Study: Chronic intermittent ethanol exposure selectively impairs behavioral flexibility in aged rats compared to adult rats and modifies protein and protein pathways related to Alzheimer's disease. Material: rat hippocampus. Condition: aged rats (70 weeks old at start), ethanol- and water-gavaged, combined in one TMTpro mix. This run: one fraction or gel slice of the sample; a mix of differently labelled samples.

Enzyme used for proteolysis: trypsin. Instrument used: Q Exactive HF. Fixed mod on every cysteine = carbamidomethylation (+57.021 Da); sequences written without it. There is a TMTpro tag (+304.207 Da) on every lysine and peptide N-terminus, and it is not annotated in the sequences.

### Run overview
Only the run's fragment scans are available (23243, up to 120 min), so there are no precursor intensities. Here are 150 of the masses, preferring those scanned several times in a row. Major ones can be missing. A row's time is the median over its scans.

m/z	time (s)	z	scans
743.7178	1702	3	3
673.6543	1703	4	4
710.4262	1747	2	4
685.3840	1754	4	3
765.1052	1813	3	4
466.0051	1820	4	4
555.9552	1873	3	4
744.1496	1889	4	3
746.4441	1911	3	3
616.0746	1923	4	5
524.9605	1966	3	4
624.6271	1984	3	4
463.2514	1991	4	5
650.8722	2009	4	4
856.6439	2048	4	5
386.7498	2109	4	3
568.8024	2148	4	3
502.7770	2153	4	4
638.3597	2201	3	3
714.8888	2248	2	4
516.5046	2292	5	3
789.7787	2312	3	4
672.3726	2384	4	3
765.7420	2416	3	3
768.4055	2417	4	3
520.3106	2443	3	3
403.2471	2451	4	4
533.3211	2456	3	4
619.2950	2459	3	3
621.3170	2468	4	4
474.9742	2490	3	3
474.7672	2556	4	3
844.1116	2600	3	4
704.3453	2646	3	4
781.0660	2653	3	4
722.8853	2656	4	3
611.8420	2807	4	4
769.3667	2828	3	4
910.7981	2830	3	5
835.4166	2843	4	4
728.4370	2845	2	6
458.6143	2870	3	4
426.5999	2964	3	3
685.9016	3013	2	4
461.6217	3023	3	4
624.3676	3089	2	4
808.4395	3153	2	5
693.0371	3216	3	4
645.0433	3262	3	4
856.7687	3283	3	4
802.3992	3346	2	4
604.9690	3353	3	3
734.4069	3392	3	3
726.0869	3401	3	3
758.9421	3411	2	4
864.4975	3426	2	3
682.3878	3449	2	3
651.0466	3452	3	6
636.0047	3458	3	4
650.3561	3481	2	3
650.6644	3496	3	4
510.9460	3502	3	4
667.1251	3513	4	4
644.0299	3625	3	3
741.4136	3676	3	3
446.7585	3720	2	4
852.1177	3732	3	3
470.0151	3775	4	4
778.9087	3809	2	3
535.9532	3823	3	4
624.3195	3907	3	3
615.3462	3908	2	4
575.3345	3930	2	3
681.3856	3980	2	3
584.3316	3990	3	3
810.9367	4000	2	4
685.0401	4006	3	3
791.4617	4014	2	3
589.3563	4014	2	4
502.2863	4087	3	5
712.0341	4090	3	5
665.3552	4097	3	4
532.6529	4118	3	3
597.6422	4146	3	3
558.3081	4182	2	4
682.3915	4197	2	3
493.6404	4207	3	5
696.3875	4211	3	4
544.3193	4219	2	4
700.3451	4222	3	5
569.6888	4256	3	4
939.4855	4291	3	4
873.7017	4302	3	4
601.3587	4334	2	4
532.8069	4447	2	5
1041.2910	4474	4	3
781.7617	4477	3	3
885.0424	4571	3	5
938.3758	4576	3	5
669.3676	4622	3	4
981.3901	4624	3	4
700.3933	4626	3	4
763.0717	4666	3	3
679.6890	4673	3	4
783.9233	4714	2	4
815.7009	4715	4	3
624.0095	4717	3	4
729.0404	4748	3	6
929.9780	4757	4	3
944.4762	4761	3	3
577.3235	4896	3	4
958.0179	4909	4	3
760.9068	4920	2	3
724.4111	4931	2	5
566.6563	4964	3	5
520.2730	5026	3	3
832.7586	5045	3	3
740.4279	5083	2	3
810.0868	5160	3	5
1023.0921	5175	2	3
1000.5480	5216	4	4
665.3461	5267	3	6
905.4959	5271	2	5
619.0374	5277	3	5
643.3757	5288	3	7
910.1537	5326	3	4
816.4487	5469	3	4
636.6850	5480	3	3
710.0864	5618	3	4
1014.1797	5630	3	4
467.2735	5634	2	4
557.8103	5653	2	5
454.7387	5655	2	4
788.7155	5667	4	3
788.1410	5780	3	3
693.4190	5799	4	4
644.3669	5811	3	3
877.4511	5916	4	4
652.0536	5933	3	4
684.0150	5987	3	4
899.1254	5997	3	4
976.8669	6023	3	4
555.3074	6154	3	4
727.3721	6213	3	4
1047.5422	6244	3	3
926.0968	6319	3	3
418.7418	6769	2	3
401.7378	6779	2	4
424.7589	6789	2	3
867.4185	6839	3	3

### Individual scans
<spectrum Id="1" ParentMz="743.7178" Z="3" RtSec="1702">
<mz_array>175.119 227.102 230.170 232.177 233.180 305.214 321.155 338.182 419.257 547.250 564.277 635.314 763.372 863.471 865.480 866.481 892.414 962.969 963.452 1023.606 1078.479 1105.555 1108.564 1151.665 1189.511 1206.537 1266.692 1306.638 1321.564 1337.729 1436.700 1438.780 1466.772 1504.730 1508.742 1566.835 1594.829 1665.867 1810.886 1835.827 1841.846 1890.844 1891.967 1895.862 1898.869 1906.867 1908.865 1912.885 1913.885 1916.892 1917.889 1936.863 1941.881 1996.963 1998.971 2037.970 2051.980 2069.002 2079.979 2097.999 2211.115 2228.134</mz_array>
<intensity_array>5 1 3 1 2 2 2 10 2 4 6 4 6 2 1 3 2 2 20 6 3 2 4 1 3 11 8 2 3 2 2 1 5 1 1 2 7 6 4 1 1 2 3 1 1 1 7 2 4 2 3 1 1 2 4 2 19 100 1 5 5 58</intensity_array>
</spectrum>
Annotation:
175.119 → y1 +R
338.182 → y2 +Y
564.277 → y4 +PE
635.314 → y5 +A
763.372 → y6 +Q
892.414 → y7 +E
963.452 → y8 +A
1078.479 → y9 +D
1206.537 → y10 +Q
1321.564 → y11 +D
1810.886 → y13 +GK
419.257 → b1 +N
1023.606 → b4 +GKD
1151.665 → b5 +Q
1266.692 → b6 +D
1337.729 → b7 +A
1466.772 → b8 +E
1594.829 → b9 +Q
1665.867 → b10 +A
1891.967 → b12 +PE
321.155 → y2-NH3
547.250 → y4-NH3
1189.511 → y10-NH3
1438.780 → a8
1566.835 → a9
305.214 → tag ion
Assignment: NGKDQDAEQAPEYR
Confidence: 99%

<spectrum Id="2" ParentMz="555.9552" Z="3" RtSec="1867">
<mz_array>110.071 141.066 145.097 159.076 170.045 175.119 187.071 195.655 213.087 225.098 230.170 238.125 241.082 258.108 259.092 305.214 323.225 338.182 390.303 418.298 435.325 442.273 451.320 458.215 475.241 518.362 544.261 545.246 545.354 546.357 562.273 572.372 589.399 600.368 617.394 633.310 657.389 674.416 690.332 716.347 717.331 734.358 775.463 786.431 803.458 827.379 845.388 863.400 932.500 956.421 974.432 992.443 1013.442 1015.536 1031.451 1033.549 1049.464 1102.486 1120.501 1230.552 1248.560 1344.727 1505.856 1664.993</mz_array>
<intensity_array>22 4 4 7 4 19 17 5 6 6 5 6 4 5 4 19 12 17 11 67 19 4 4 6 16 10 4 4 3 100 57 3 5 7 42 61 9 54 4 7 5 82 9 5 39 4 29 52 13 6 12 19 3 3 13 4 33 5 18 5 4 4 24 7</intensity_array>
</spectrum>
Annotation:
175.119 → y1 +R
338.182 → y2 +Y
475.241 → y3 +H
238.125 → y3^2
562.273 → y4 +S
633.310 → y5 +A
734.358 → y6 +T
863.400 → y7 +E
992.443 → y8 +E
1049.464 → y9 +G
1120.501 → y10 +A
1248.560 → y11 +Q
418.298 → b1 +L
546.357 → b2 +Q
617.394 → b3 +A
674.416 → b4 +G
803.458 → b5 +E
932.500 → b6 +E
1033.549 → b7 +T
458.215 → y3-NH3
544.261 → y4-H2O
545.246 → y4-NH3
716.347 → y6-H2O
717.331 → y6-NH3
845.388 → y7-H2O
974.432 → y8-H2O
1031.451 → y9-H2O
1102.486 → y10-H2O
1230.552 → y11-H2O
600.368 → b3-NH3
657.389 → b4-NH3
786.431 → b5-NH3
1015.536 → b7-H2O
390.303 → a1
518.362 → a2
589.399 → a3
775.463 → a5
141.066 → int(AS-H2O)
159.076 → int(AS)
187.071 → int(GE)
225.098 → int(SH)
241.082 → int(EE-H2O)
258.108 → int(AGE)
259.092 → int(EE)
110.071 → immonium H
305.214 → tag ion
Assignment: LQAGEETASHYR
Confidence: 99%

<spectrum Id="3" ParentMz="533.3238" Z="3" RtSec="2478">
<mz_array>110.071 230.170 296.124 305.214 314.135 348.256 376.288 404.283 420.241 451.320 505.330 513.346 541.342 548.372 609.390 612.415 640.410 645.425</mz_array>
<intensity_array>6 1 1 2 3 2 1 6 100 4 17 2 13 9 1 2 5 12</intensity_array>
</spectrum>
Annotation:
451.320 → y1 +K
548.372 → y2 +P
645.425 → y3 +P
404.283 → b1 +V
541.342 → b2 +H
640.410 → b3 +V
376.288 → a1
513.346 → a2
612.415 → a3
296.124 → int(PTD-H2O)
314.135 → int(PTD)
110.071 → immonium H
305.214 → tag ion
Assignment: VHVPTDPPK
Confidence: 99%

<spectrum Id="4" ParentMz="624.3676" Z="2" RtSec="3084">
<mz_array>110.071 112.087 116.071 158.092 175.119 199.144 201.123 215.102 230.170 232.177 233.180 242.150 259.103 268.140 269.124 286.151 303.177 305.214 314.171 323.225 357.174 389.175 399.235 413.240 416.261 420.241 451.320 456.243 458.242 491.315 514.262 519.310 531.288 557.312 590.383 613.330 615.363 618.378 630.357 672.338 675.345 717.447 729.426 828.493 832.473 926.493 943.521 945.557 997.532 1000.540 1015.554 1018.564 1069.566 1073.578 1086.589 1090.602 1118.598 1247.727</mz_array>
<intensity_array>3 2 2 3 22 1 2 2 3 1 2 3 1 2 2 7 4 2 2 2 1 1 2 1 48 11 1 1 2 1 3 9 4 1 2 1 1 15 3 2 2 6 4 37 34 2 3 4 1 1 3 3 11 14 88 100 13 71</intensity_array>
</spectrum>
Annotation:
175.119 → y1 +R
303.177 → y2 +Q
416.261 → y3 +I
531.288 → y4 +D
630.357 → y5 +V
729.426 → y6 +V
828.493 → y7 +V
420.241 → b1 +D
519.310 → b2 +V
618.378 → b3 +V
717.447 → b4 +V
832.473 → b5 +D
945.557 → b6 +I
158.092 → y1-NH3
286.151 → y2-NH3
399.235 → y3-NH3
514.262 → y4-NH3
613.330 → y5-NH3
491.315 → a2
590.383 → a3
615.363 → precursor-H2O^2
1247.727 → precursor
314.171 → int(VVD)
357.174 → int(DIQ)
413.240 → int(VVVD)
456.243 → int(VDIQ)
112.087 → immonium R-NH3
305.214 → tag ion
Assignment: DVVVDIQR
Confidence: 99%

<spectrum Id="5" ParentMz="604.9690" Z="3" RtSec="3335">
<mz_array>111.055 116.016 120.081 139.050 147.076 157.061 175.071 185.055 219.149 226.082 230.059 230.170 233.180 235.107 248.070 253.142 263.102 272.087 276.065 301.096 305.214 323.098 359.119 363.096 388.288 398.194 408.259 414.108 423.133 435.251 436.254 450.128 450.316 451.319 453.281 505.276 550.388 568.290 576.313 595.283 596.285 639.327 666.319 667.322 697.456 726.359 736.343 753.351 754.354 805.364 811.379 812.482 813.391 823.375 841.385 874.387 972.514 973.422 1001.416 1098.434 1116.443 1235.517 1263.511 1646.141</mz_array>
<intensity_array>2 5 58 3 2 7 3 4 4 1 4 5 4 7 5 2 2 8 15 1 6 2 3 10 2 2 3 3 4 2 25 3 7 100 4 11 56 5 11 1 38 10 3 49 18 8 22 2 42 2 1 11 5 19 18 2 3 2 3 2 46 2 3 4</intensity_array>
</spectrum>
Annotation:
451.319 → y1 +K
550.388 → y2 +V
697.456 → y3 +F
812.482 → y4 +D
972.514 → y5 +C
436.254 → b1 +M
596.285 → b2 +C
667.322 → b3 +A
754.354 → b4 +S
841.385 → b5 +S
1001.416 → b6 +C
1116.443 → b7 +D
1263.511 → b8 +F
736.343 → b4-H2O
823.375 → b5-H2O
1098.434 → b7-H2O
408.259 → a1
568.290 → a2
639.327 → a3
726.359 → a4
813.391 → a5
973.422 → a6
1235.517 → a8
147.076 → int(SS-CO)
157.061 → int(SS-H2O)
175.071 → int(SS)
230.059 → int(SC-H2O)
235.107 → int(DF-CO)
248.070 → int(SC)
263.102 → int(DF)
276.065 → int(CD)
363.096 → int(SCD)
423.133 → int(CDF)
450.128 → int(SSCD)
120.081 → immonium F
305.214 → tag ion
Assignment: MCASSCDFVK
Confidence: 99%

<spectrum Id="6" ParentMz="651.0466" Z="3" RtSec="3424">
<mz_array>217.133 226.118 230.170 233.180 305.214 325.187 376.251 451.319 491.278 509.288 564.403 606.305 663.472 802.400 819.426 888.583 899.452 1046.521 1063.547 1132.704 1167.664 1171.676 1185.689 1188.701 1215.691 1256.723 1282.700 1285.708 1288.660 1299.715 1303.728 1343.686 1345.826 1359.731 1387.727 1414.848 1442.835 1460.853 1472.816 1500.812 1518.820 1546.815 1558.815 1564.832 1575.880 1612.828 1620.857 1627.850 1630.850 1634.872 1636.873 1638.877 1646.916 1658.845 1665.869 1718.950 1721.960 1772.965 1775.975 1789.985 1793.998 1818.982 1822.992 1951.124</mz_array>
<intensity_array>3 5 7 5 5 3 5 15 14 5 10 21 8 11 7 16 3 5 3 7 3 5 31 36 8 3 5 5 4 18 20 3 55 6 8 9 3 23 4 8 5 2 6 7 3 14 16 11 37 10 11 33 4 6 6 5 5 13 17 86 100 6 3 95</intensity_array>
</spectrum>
Annotation:
451.319 → y1 +K
564.403 → y2 +I
663.472 → y3 +V
888.583 → y5 +PQ
1132.704 → y7 +PF
1345.826 → y9 +GR
1460.853 → y10 +D
1575.880 → y11 +D
376.251 → b1 +A
491.278 → b2 +D
606.305 → b3 +D
819.426 → b5 +GR
1063.547 → b7 +PF
1288.660 → b9 +PQ
1387.727 → b10 +V
1500.812 → b11 +I
1442.835 → y10-H2O
802.400 → b5-NH3
899.452 → b6-NH3
1046.521 → b7-NH3
1359.731 → a10
1472.816 → a11
1951.124 → precursor
325.187 → int(PQV)
305.214 → tag ion
Assignment: ADDGRPFPQVIK
Confidence: 99%

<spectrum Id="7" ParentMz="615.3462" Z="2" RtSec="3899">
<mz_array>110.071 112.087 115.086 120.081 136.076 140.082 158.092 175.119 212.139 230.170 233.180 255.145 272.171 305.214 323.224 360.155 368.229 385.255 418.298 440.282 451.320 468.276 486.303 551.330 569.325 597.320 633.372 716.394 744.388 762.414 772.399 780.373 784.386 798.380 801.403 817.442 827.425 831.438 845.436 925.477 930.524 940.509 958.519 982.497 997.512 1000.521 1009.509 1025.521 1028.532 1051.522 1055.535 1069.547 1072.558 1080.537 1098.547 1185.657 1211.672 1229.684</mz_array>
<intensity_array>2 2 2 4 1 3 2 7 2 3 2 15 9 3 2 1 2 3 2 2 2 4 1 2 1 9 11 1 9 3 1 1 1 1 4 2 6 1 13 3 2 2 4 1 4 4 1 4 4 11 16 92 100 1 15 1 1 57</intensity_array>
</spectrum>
Annotation:
175.119 → y1 +R
272.171 → y2 +P
385.255 → y3 +L
486.303 → y4 +T
633.372 → y5 +F
762.414 → y6 +E
468.276 → b1 +Y
597.320 → b2 +E
744.388 → b3 +F
845.436 → b4 +T
958.519 → b5 +L
158.092 → y1-NH3
255.145 → y2-NH3
368.229 → y3-NH3
827.425 → b4-H2O
940.509 → b5-H2O
440.282 → a1
569.325 → a2
716.394 → a3
817.442 → a4
930.524 → a5
1229.684 → precursor
112.087 → immonium R-NH3
120.081 → immonium F
136.076 → immonium Y
305.214 → tag ion
Assignment: YEFTLPR
Confidence: 99%

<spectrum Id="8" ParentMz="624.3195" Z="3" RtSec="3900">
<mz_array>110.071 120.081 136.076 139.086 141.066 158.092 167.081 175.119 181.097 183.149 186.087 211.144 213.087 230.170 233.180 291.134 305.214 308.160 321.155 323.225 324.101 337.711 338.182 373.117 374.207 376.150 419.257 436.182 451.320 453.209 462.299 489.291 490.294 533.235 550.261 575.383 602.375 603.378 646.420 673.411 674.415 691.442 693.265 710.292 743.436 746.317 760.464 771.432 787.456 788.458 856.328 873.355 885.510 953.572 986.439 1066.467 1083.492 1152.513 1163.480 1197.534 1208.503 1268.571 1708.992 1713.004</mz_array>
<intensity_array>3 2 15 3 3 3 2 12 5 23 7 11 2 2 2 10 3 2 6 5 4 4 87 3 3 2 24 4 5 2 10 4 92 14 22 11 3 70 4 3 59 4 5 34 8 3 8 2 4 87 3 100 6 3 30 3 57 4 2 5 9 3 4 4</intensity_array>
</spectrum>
Annotation:
175.119 → y1 +R
338.182 → y2 +Y
453.209 → y3 +D
550.261 → y4 +P
710.292 → y5 +C
873.355 → y6 +Y
986.439 → y7 +L
1083.492 → y8 +P
1197.534 → y9 +N
1268.571 → y10 +A
419.257 → b1 +N
490.294 → b2 +A
603.378 → b3 +L
674.415 → b4 +A
788.458 → b5 +N
885.510 → b6 +P
158.092 → y1-NH3
321.155 → y2-NH3
436.182 → y3-NH3
533.235 → y4-NH3
693.265 → y5-NH3
856.328 → y6-NH3
1066.467 → y8-NH3
771.432 → b5-NH3
462.299 → a2
575.383 → a3
646.420 → a4
760.464 → a5
183.149 → int(PL-CO)
186.087 → int(AN)
211.144 → int(PL)
213.087 → int(PD)
324.101 → int(YC)
373.117 → int(CPD)
374.207 → int(PLY)
376.150 → int(PDY)
746.317 → int(PLYCPD)
136.076 → immonium Y
305.214 → tag ion
Assignment: NALANPLYCPDYR
Confidence: 99%

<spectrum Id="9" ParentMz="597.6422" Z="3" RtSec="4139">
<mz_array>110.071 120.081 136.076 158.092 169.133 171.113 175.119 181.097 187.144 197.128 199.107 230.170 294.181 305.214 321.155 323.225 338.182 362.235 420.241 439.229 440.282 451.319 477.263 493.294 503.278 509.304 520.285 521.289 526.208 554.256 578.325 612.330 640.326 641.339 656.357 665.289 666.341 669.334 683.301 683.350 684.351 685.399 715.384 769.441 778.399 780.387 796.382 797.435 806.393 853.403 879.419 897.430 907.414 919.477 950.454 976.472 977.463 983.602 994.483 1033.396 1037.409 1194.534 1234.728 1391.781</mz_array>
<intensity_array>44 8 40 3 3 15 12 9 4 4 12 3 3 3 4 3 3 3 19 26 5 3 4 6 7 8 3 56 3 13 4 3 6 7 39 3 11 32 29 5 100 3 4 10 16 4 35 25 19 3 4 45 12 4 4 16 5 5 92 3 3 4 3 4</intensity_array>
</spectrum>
Annotation:
175.119 → y1 +R
338.182 → y2 +Y
439.229 → y3 +T
554.256 → y4 +D
683.301 → y5 +E
796.382 → y6 +I
897.430 → y7 +T
994.483 → y8 +P
420.241 → b1 +D
521.289 → b2 +T
684.351 → b3 +Y
797.435 → b4 +I
158.092 → y1-NH3
321.155 → y2-NH3
665.289 → y5-H2O
879.419 → y7-H2O
976.472 → y8-H2O
977.463 → y8-NH3
503.278 → b2-H2O
666.341 → b3-H2O
493.294 → a2
656.357 → a3
769.441 → a4
171.113 → int(PT-CO)
181.097 → int(PT-H2O)
199.107 → int(PT)
136.076 → immonium Y
305.214 → tag ion
Assignment: DTYIPTIEDTYR
Confidence: 99%

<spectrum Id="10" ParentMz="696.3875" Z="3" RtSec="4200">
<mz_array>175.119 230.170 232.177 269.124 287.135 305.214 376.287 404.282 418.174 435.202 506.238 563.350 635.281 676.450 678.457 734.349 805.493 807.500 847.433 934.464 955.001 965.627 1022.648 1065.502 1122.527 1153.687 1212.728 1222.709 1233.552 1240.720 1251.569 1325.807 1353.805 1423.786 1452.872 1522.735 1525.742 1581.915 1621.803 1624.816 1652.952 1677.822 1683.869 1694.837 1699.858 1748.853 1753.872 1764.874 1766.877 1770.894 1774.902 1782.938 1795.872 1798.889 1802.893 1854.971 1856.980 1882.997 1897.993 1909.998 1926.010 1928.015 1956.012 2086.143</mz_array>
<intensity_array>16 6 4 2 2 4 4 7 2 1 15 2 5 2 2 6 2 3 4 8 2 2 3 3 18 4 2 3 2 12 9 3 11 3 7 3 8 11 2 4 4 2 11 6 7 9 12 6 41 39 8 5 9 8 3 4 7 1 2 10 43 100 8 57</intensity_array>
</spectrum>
Annotation:
175.119 → y1 +R
435.202 → y3 +ME
506.238 → y4 +A
635.281 → y5 +E
734.349 → y6 +V
847.433 → y7 +I
934.464 → y8 +S
1065.502 → y9 +M
1122.527 → y10 +G
1251.569 → y11 +E
1683.869 → y12 +K
404.282 → b1 +V
965.627 → b3 +KE
1022.648 → b4 +G
1153.687 → b5 +M
1240.720 → b6 +S
1353.805 → b7 +I
1452.872 → b8 +V
1581.915 → b9 +E
1652.952 → b10 +A
287.135 → y2-NH3
418.174 → y3-NH3
1233.552 → y11-H2O
1222.709 → b6-H2O
376.287 → a1
1212.728 → a6
1325.807 → a7
305.214 → tag ion
Assignment: VKEGMSIVEAMER
Confidence: 99%

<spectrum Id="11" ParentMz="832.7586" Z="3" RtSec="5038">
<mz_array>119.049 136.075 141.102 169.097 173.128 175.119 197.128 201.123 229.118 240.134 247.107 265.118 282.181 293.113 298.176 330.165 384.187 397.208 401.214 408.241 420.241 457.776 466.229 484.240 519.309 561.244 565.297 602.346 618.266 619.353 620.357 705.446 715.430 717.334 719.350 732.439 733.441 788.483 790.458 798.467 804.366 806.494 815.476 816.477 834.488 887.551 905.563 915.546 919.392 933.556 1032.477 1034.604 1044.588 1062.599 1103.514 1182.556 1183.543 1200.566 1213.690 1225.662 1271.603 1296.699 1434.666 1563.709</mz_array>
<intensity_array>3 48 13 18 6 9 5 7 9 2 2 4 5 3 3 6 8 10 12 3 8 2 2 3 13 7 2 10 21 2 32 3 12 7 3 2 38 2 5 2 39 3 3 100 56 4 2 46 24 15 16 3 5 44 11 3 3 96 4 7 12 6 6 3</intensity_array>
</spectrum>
Annotation:
175.119 → y1 +R
401.214 → y3 +PE
561.244 → y4 +C
618.266 → y5 +G
717.334 → y6 +V
804.366 → y7 +S
919.392 → y8 +D
1032.477 → y9 +L
1103.514 → y10 +A
1200.566 → y11 +P
1271.603 → y12 +A
1434.666 → y13 +Y
1563.709 → y14 +E
420.241 → b1 +D
519.309 → b2 +V
620.357 → b3 +T
733.441 → b4 +L
834.488 → b5 +T
933.556 → b6 +V
1062.599 → b7 +E
1225.662 → b8 +Y
1296.699 → b9 +A
384.187 → y3-NH3
1182.556 → y11-H2O
1183.543 → y11-NH3
602.346 → b3-H2O
715.430 → b4-H2O
816.477 → b5-H2O
915.546 → b6-H2O
1044.588 → b7-H2O
705.446 → a4
806.494 → a5
905.563 → a6
1034.604 → a7
141.102 → int(AP-CO)
169.097 → int(AP)
173.128 → int(VT-CO)
201.123 → int(VT)
229.118 → int(VE)
240.134 → int(APA)
265.118 → int(EY-CO)
282.181 → int(PAL)
293.113 → int(EY)
330.165 → int(TVE)
397.208 → int(PALD)
484.240 → int(PALDS)
136.075 → immonium Y
Assignment: DVTLTVEYAPALDSVGCPER
Confidence: 99%

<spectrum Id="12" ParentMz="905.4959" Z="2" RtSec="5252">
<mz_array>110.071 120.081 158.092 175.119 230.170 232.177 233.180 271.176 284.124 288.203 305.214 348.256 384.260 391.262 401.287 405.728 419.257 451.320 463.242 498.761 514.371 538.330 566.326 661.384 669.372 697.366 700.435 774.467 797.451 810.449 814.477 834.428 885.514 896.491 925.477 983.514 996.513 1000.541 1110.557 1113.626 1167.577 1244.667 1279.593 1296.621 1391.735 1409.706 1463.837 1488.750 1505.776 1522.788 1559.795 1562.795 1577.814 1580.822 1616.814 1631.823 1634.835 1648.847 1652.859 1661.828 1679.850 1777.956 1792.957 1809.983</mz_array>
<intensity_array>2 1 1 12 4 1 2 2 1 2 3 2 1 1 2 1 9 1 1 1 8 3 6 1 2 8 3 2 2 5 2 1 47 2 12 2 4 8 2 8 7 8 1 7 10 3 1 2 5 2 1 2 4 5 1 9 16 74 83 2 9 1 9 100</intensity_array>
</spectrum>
Annotation:
175.119 → y1 +R
288.203 → y2 +I
401.287 → y3 +L
514.371 → y4 +L
700.435 → y6 +GE
814.477 → y7 +N
885.514 → y8 +A
1000.541 → y9 +D
1113.626 → y10 +L
1244.667 → y11 +M
1391.735 → y12 +F
419.257 → b1 +N
566.326 → b2 +F
697.366 → b3 +M
810.449 → b4 +L
925.477 → b5 +D
996.513 → b6 +A
1110.557 → b7 +N
1167.577 → b8 +G
1296.621 → b9 +E
1409.706 → b10 +L
1522.788 → b11 +L
158.092 → y1-NH3
271.176 → y2-NH3
384.260 → y3-NH3
797.451 → y7-NH3
983.514 → y9-NH3
1279.593 → b9-NH3
391.262 → a1
538.330 → a2
669.372 → a3
896.491 → precursor-H2O^2
1809.983 → precursor
120.081 → immonium F
305.214 → tag ion
Assignment: NFMLDANGELLIR
Confidence: 99%

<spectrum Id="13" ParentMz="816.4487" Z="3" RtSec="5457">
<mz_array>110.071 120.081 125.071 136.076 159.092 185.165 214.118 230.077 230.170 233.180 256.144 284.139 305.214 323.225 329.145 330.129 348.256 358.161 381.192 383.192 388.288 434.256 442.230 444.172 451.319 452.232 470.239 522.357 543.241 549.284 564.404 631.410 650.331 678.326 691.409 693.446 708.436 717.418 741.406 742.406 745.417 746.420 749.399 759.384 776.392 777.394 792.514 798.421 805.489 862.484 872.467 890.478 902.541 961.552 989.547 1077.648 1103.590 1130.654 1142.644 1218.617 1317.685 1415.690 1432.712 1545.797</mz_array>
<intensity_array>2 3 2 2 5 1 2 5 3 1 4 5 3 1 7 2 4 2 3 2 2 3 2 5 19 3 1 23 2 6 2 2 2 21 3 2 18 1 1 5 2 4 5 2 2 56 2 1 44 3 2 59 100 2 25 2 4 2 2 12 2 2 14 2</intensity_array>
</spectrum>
Annotation:
451.319 → y1 +K
522.357 → y2 +A
708.436 → y3 +W
805.489 → y4 +P
902.541 → y5 +P
1130.654 → y7 +DL
434.256 → b1 +E
549.284 → b2 +D
678.326 → b3 +E
777.394 → b4 +V
890.478 → b5 +L
989.547 → b6 +V
1103.590 → b7 +N
1218.617 → b8 +D
1317.685 → b9 +V
1432.712 → b10 +D
1545.797 → b11 +L
691.409 → y3-NH3
759.384 → b4-H2O
872.467 → b5-H2O
1415.690 → b10-NH3
650.331 → a3
749.399 → a4
862.484 → a5
961.552 → a6
214.118 → int(VN)
230.077 → int(ND)
256.144 → int(PW-CO)
284.139 → int(PW)
329.145 → int(VND)
330.129 → int(DVD)
381.192 → int(PPW)
442.230 → int(LVND)
444.172 → int(NDVD)
452.232 → int(PPWA)
159.092 → immonium W
305.214 → tag ion
Assignment: EDEVLVNDVDLPPWAK
Confidence: 99%

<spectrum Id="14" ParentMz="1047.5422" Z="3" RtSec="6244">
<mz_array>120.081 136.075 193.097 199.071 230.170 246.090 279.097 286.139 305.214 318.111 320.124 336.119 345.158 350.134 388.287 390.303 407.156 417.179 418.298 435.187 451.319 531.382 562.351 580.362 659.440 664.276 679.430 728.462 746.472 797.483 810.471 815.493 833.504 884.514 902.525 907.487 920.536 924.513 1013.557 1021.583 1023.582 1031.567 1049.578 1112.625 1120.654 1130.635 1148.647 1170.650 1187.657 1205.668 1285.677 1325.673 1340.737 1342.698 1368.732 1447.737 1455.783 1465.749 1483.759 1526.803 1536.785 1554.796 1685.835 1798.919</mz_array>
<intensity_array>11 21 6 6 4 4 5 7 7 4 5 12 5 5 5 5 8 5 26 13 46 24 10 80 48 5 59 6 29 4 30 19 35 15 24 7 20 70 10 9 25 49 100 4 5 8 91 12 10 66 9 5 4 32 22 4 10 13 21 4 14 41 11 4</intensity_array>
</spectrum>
Annotation:
451.319 → y1 +K
580.362 → y2 +E
679.430 → y3 +V
810.471 → y4 +M
924.513 → y5 +N
1023.582 → y6 +V
1170.650 → y7 +F
1285.677 → y8 +D
1342.698 → y9 +G
1455.783 → y10 +L
418.298 → b1 +I
531.382 → b2 +L
659.440 → b3 +Q
746.472 → b4 +S
833.504 → b5 +S
920.536 → b6 +S
1049.578 → b7 +E
1148.647 → b8 +V
1205.668 → b9 +G
1368.732 → b10 +Y
1483.759 → b11 +D
1554.796 → b12 +A
1685.835 → b13 +M
1798.919 → b14 +L
562.351 → y2-H2O
907.487 → y5-NH3
1325.673 → y9-NH3
728.462 → b4-H2O
815.493 → b5-H2O
902.525 → b6-H2O
1031.567 → b7-H2O
1130.635 → b8-H2O
1187.657 → b9-H2O
1465.749 → b11-H2O
1536.785 → b12-H2O
390.303 → a1
1021.583 → a7
1120.654 → a8
1340.737 → a10
1526.803 → a12
246.090 → int(NM)
279.097 → int(YD)
286.139 → int(EVG)
318.111 → int(DAM)
320.124 → int(GDF)
336.119 → int(GYD)
345.158 → int(VNM)
350.134 → int(YDA)
407.156 → int(GYDA)
417.179 → int(MLGD)
435.187 → int(VGYD)
120.081 → immonium F
136.075 → immonium Y
305.214 → tag ion
Assignment: ILQSSSEVGYDAMLGDFVNMVEK
Confidence: 99%

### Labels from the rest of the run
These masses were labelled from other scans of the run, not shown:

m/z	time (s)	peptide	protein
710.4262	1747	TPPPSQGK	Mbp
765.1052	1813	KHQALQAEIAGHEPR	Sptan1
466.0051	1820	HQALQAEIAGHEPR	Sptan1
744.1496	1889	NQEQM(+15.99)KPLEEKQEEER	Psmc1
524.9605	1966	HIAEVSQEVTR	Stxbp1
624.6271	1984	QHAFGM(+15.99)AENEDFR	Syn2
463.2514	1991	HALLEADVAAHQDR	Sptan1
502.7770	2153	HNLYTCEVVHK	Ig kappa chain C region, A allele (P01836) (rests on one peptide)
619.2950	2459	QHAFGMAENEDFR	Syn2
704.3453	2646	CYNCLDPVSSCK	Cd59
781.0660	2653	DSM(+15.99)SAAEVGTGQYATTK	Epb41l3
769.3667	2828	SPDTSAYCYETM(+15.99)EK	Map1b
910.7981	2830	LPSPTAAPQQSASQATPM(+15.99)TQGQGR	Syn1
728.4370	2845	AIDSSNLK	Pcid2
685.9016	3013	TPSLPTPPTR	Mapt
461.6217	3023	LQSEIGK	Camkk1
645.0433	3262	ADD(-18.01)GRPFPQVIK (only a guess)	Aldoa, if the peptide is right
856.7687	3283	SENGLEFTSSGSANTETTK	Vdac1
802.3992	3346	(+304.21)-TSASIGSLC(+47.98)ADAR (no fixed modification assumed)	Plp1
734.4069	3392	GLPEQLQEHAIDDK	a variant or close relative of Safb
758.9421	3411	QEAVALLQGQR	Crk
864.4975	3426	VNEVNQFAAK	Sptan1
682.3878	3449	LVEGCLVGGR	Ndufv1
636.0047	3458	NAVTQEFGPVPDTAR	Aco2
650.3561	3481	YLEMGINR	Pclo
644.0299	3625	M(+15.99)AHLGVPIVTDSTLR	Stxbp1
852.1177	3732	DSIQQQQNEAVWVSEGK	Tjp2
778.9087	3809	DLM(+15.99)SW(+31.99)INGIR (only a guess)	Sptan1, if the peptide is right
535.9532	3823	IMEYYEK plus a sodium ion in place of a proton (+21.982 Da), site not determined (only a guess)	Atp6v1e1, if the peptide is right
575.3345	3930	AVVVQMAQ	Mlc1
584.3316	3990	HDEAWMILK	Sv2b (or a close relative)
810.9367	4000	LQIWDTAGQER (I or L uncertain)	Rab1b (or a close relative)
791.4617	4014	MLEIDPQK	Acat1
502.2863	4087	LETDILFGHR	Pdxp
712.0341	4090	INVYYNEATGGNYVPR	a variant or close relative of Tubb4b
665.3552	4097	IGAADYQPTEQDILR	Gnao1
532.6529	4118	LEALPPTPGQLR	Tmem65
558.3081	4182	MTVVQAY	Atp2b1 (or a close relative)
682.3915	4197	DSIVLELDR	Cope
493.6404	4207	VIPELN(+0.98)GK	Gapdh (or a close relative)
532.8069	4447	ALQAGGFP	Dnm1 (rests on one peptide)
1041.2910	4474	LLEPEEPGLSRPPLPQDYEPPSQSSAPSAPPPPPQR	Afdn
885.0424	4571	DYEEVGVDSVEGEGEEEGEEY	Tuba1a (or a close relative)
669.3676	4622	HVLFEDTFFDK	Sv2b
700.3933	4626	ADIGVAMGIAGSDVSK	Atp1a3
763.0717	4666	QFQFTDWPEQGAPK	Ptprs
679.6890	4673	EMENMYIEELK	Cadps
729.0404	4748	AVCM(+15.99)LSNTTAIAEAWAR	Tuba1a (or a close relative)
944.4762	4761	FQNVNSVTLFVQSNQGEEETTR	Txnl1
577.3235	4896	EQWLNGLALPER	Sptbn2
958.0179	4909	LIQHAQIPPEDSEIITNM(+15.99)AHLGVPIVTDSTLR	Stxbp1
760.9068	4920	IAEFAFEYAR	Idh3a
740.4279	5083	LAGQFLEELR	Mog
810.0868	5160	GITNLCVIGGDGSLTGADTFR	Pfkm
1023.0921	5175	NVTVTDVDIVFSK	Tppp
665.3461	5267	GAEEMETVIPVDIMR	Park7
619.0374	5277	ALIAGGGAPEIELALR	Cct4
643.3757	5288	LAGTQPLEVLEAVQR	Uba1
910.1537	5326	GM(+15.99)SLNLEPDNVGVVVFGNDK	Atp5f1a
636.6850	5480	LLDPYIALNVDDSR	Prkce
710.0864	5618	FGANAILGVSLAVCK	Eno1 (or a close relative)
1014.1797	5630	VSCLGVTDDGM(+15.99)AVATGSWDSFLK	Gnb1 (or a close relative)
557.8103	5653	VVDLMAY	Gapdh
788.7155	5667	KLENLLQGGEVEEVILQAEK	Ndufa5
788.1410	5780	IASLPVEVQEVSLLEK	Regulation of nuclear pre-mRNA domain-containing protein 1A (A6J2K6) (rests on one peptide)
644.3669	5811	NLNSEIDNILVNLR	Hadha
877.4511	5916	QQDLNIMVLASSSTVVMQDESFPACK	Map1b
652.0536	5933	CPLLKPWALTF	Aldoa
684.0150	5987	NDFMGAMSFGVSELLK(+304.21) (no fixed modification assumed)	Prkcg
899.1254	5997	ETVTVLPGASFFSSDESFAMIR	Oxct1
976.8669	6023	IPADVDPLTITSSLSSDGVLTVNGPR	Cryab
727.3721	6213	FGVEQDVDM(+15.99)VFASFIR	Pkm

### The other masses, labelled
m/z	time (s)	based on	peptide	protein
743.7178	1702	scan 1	NGKDQDAEQAPEYR	Mog
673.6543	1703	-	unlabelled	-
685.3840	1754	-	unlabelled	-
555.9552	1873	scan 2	LQAGEETASHYR	Ncdn
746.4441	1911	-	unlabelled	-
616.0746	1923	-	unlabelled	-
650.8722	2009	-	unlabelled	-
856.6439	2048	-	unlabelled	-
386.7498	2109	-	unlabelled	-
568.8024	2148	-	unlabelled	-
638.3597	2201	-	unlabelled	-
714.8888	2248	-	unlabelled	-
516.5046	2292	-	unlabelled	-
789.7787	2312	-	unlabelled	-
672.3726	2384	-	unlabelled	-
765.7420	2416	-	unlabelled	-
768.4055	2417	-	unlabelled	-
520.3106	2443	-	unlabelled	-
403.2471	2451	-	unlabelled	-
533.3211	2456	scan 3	VHVPTDPPK	Fbxw9
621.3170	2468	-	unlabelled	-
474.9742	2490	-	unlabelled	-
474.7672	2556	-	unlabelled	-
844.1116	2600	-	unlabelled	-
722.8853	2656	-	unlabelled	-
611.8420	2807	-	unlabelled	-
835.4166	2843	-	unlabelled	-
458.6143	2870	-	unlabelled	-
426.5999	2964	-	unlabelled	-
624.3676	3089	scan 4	DVVVDIQR	Nudc
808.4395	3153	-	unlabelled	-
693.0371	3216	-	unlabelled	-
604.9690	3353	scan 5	MCASSCDFVK	Ly6h
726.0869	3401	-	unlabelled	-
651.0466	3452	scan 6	ADDGRPFPQVIK	Aldoa
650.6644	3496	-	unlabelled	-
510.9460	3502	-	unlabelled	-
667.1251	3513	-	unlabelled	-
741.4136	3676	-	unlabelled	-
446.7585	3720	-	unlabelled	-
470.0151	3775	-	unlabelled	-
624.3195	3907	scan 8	NALANPLYCPDYR	Uqcrc2
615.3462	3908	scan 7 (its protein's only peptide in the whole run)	YEFTLPR	Shisa7 (rests on one peptide)
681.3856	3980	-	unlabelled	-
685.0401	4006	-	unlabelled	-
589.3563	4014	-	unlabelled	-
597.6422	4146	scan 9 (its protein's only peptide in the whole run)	DTYIPTIEDTYR	Diras1 (rests on one peptide)
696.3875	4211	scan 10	VKEGMSIVEAMER	Ppia
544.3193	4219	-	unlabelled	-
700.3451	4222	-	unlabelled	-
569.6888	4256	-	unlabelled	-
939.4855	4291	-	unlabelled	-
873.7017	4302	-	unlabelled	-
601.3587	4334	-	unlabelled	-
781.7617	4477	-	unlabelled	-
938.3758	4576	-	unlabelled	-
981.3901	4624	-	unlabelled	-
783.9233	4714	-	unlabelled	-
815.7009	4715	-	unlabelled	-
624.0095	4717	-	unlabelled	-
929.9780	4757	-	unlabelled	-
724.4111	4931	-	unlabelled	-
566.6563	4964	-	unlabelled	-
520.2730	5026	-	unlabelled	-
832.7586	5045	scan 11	DVTLTVEYAPALDSVGCPER	Icam5
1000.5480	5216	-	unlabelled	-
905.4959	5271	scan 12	NFMLDANGELLIR	Cntn1
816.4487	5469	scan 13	EDEVLVNDVDLPPWAK	Nbea
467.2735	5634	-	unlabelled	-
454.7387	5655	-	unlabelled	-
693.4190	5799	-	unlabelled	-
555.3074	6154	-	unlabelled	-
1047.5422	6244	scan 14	ILQSSSEVGYDAMLGDFVNMVEK	Hspd1
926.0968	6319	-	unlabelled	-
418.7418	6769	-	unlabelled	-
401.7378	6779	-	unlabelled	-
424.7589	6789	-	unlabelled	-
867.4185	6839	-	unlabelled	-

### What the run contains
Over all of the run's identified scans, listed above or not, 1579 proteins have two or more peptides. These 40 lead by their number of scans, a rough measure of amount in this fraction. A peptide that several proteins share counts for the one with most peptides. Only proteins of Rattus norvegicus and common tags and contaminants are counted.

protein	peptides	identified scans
Spectrin alpha chain, non-erythrocytic 1 (Sptan1, P16086)	45	92
Tubulin alpha-1A chain (Tuba1a, P68370) (or a close relative)	21	68
Microtubule-associated protein 2 (Map2, P15146)	33	56
Sodium/potassium-transporting ATPase subunit alpha-3 (Atp1a3, P06687)	26	54
Clathrin heavy chain 1 (Cltc, P11442)	36	50
Spectrin beta chain (Sptbn1, A6JQC5)	27	44
ATP synthase F(1) complex subunit alpha, mitochondrial (Atp5f1a, P15999)	17	44
Actin, cytoplasmic 1 (Actb, P60711)	19	42
2',3'-cyclic-nucleotide 3'-phosphodiesterase (Cnp, P13233)	15	41
Glyceraldehyde-3-phosphate dehydrogenase (Gapdh, P04797)	14	40
Ankyrin 2 (Ank2, A0A0G2KAS9)	29	37
Tubulin beta-4B chain (Tubb4b, Q6P9T8)	17	37
Myelin proteolipid protein (Plp1, P60203)	5	36
Microtubule-associated protein 1B (Map1b, P15205)	22	35
Pyruvate kinase PKM (Pkm, P11980)	14	35
Synapsin-2 (Syn2, Q63537)	12	35
Spectrin beta chain, non-erythrocytic 2 (Sptbn2, Q9QWN8)	23	34
Synapsin-1 (Syn1, P09951)	16	33
Alpha-enolase (Eno1, P04764)	13	33
Elongation factor 1-alpha 2 (Eef1a2, P62632)	6	32
Cytoplasmic dynein 1 heavy chain 1 (Dync1h1, P38650)	20	31
Vesicle-fusing ATPase (Nsf, Q9QUL6)	19	31
Non-selective voltage-gated ion channel VDAC1 (Vdac1, Q9Z2L0)	8	31
ATP synthase F(1) complex catalytic subunit beta, mitochondrial (Atp5f1b, P10719)	20	29
Calmodulin-1 (Calm1, P0DP29)	9	29
Dihydrolipoyl dehydrogenase, mitochondrial (Dld, Q6P6R2)	7	29
Heat shock cognate 71 kDa protein (Hspa8, P63018)	16	28
Hexokinase-1 (Hk1, P05708)	15	28
Fructose-bisphosphate aldolase A (Aldoa, P05065)	13	28
Excitatory amino acid transporter 2 (Slc1a2, P31596)	12	28
AP-2 complex subunit alpha-2 (Ap2a2, P18484)	17	26
Calcium-dependent secretion activator 1 (Cadps, Q62717)	12	26
NADH dehydrogenase [ubiquinone] iron-sulfur protein 2, mitochondrial (Ndufs2, Q641Y2)	11	26
Contactin-1 (Cntn1, Q63198)	9	26
Sarcoplasmic/endoplasmic reticulum calcium ATPase 2 (Atp2a2, P11507)	12	25
Malate dehydrogenase, mitochondrial (Mdh2, P04636)	11	25
ATP synthase F(1) complex subunit gamma, mitochondrial (Atp5f1c, P35435)	5	25
Microtubule-actin cross-linking factor 1 (Macf1, D3ZHV2)	20	24
Creatine kinase B-type (Ckb, P07335)	10	24
Pyruvate dehydrogenase E1 component subunit beta, mitochondrial (Pdhb, P49432)	8	24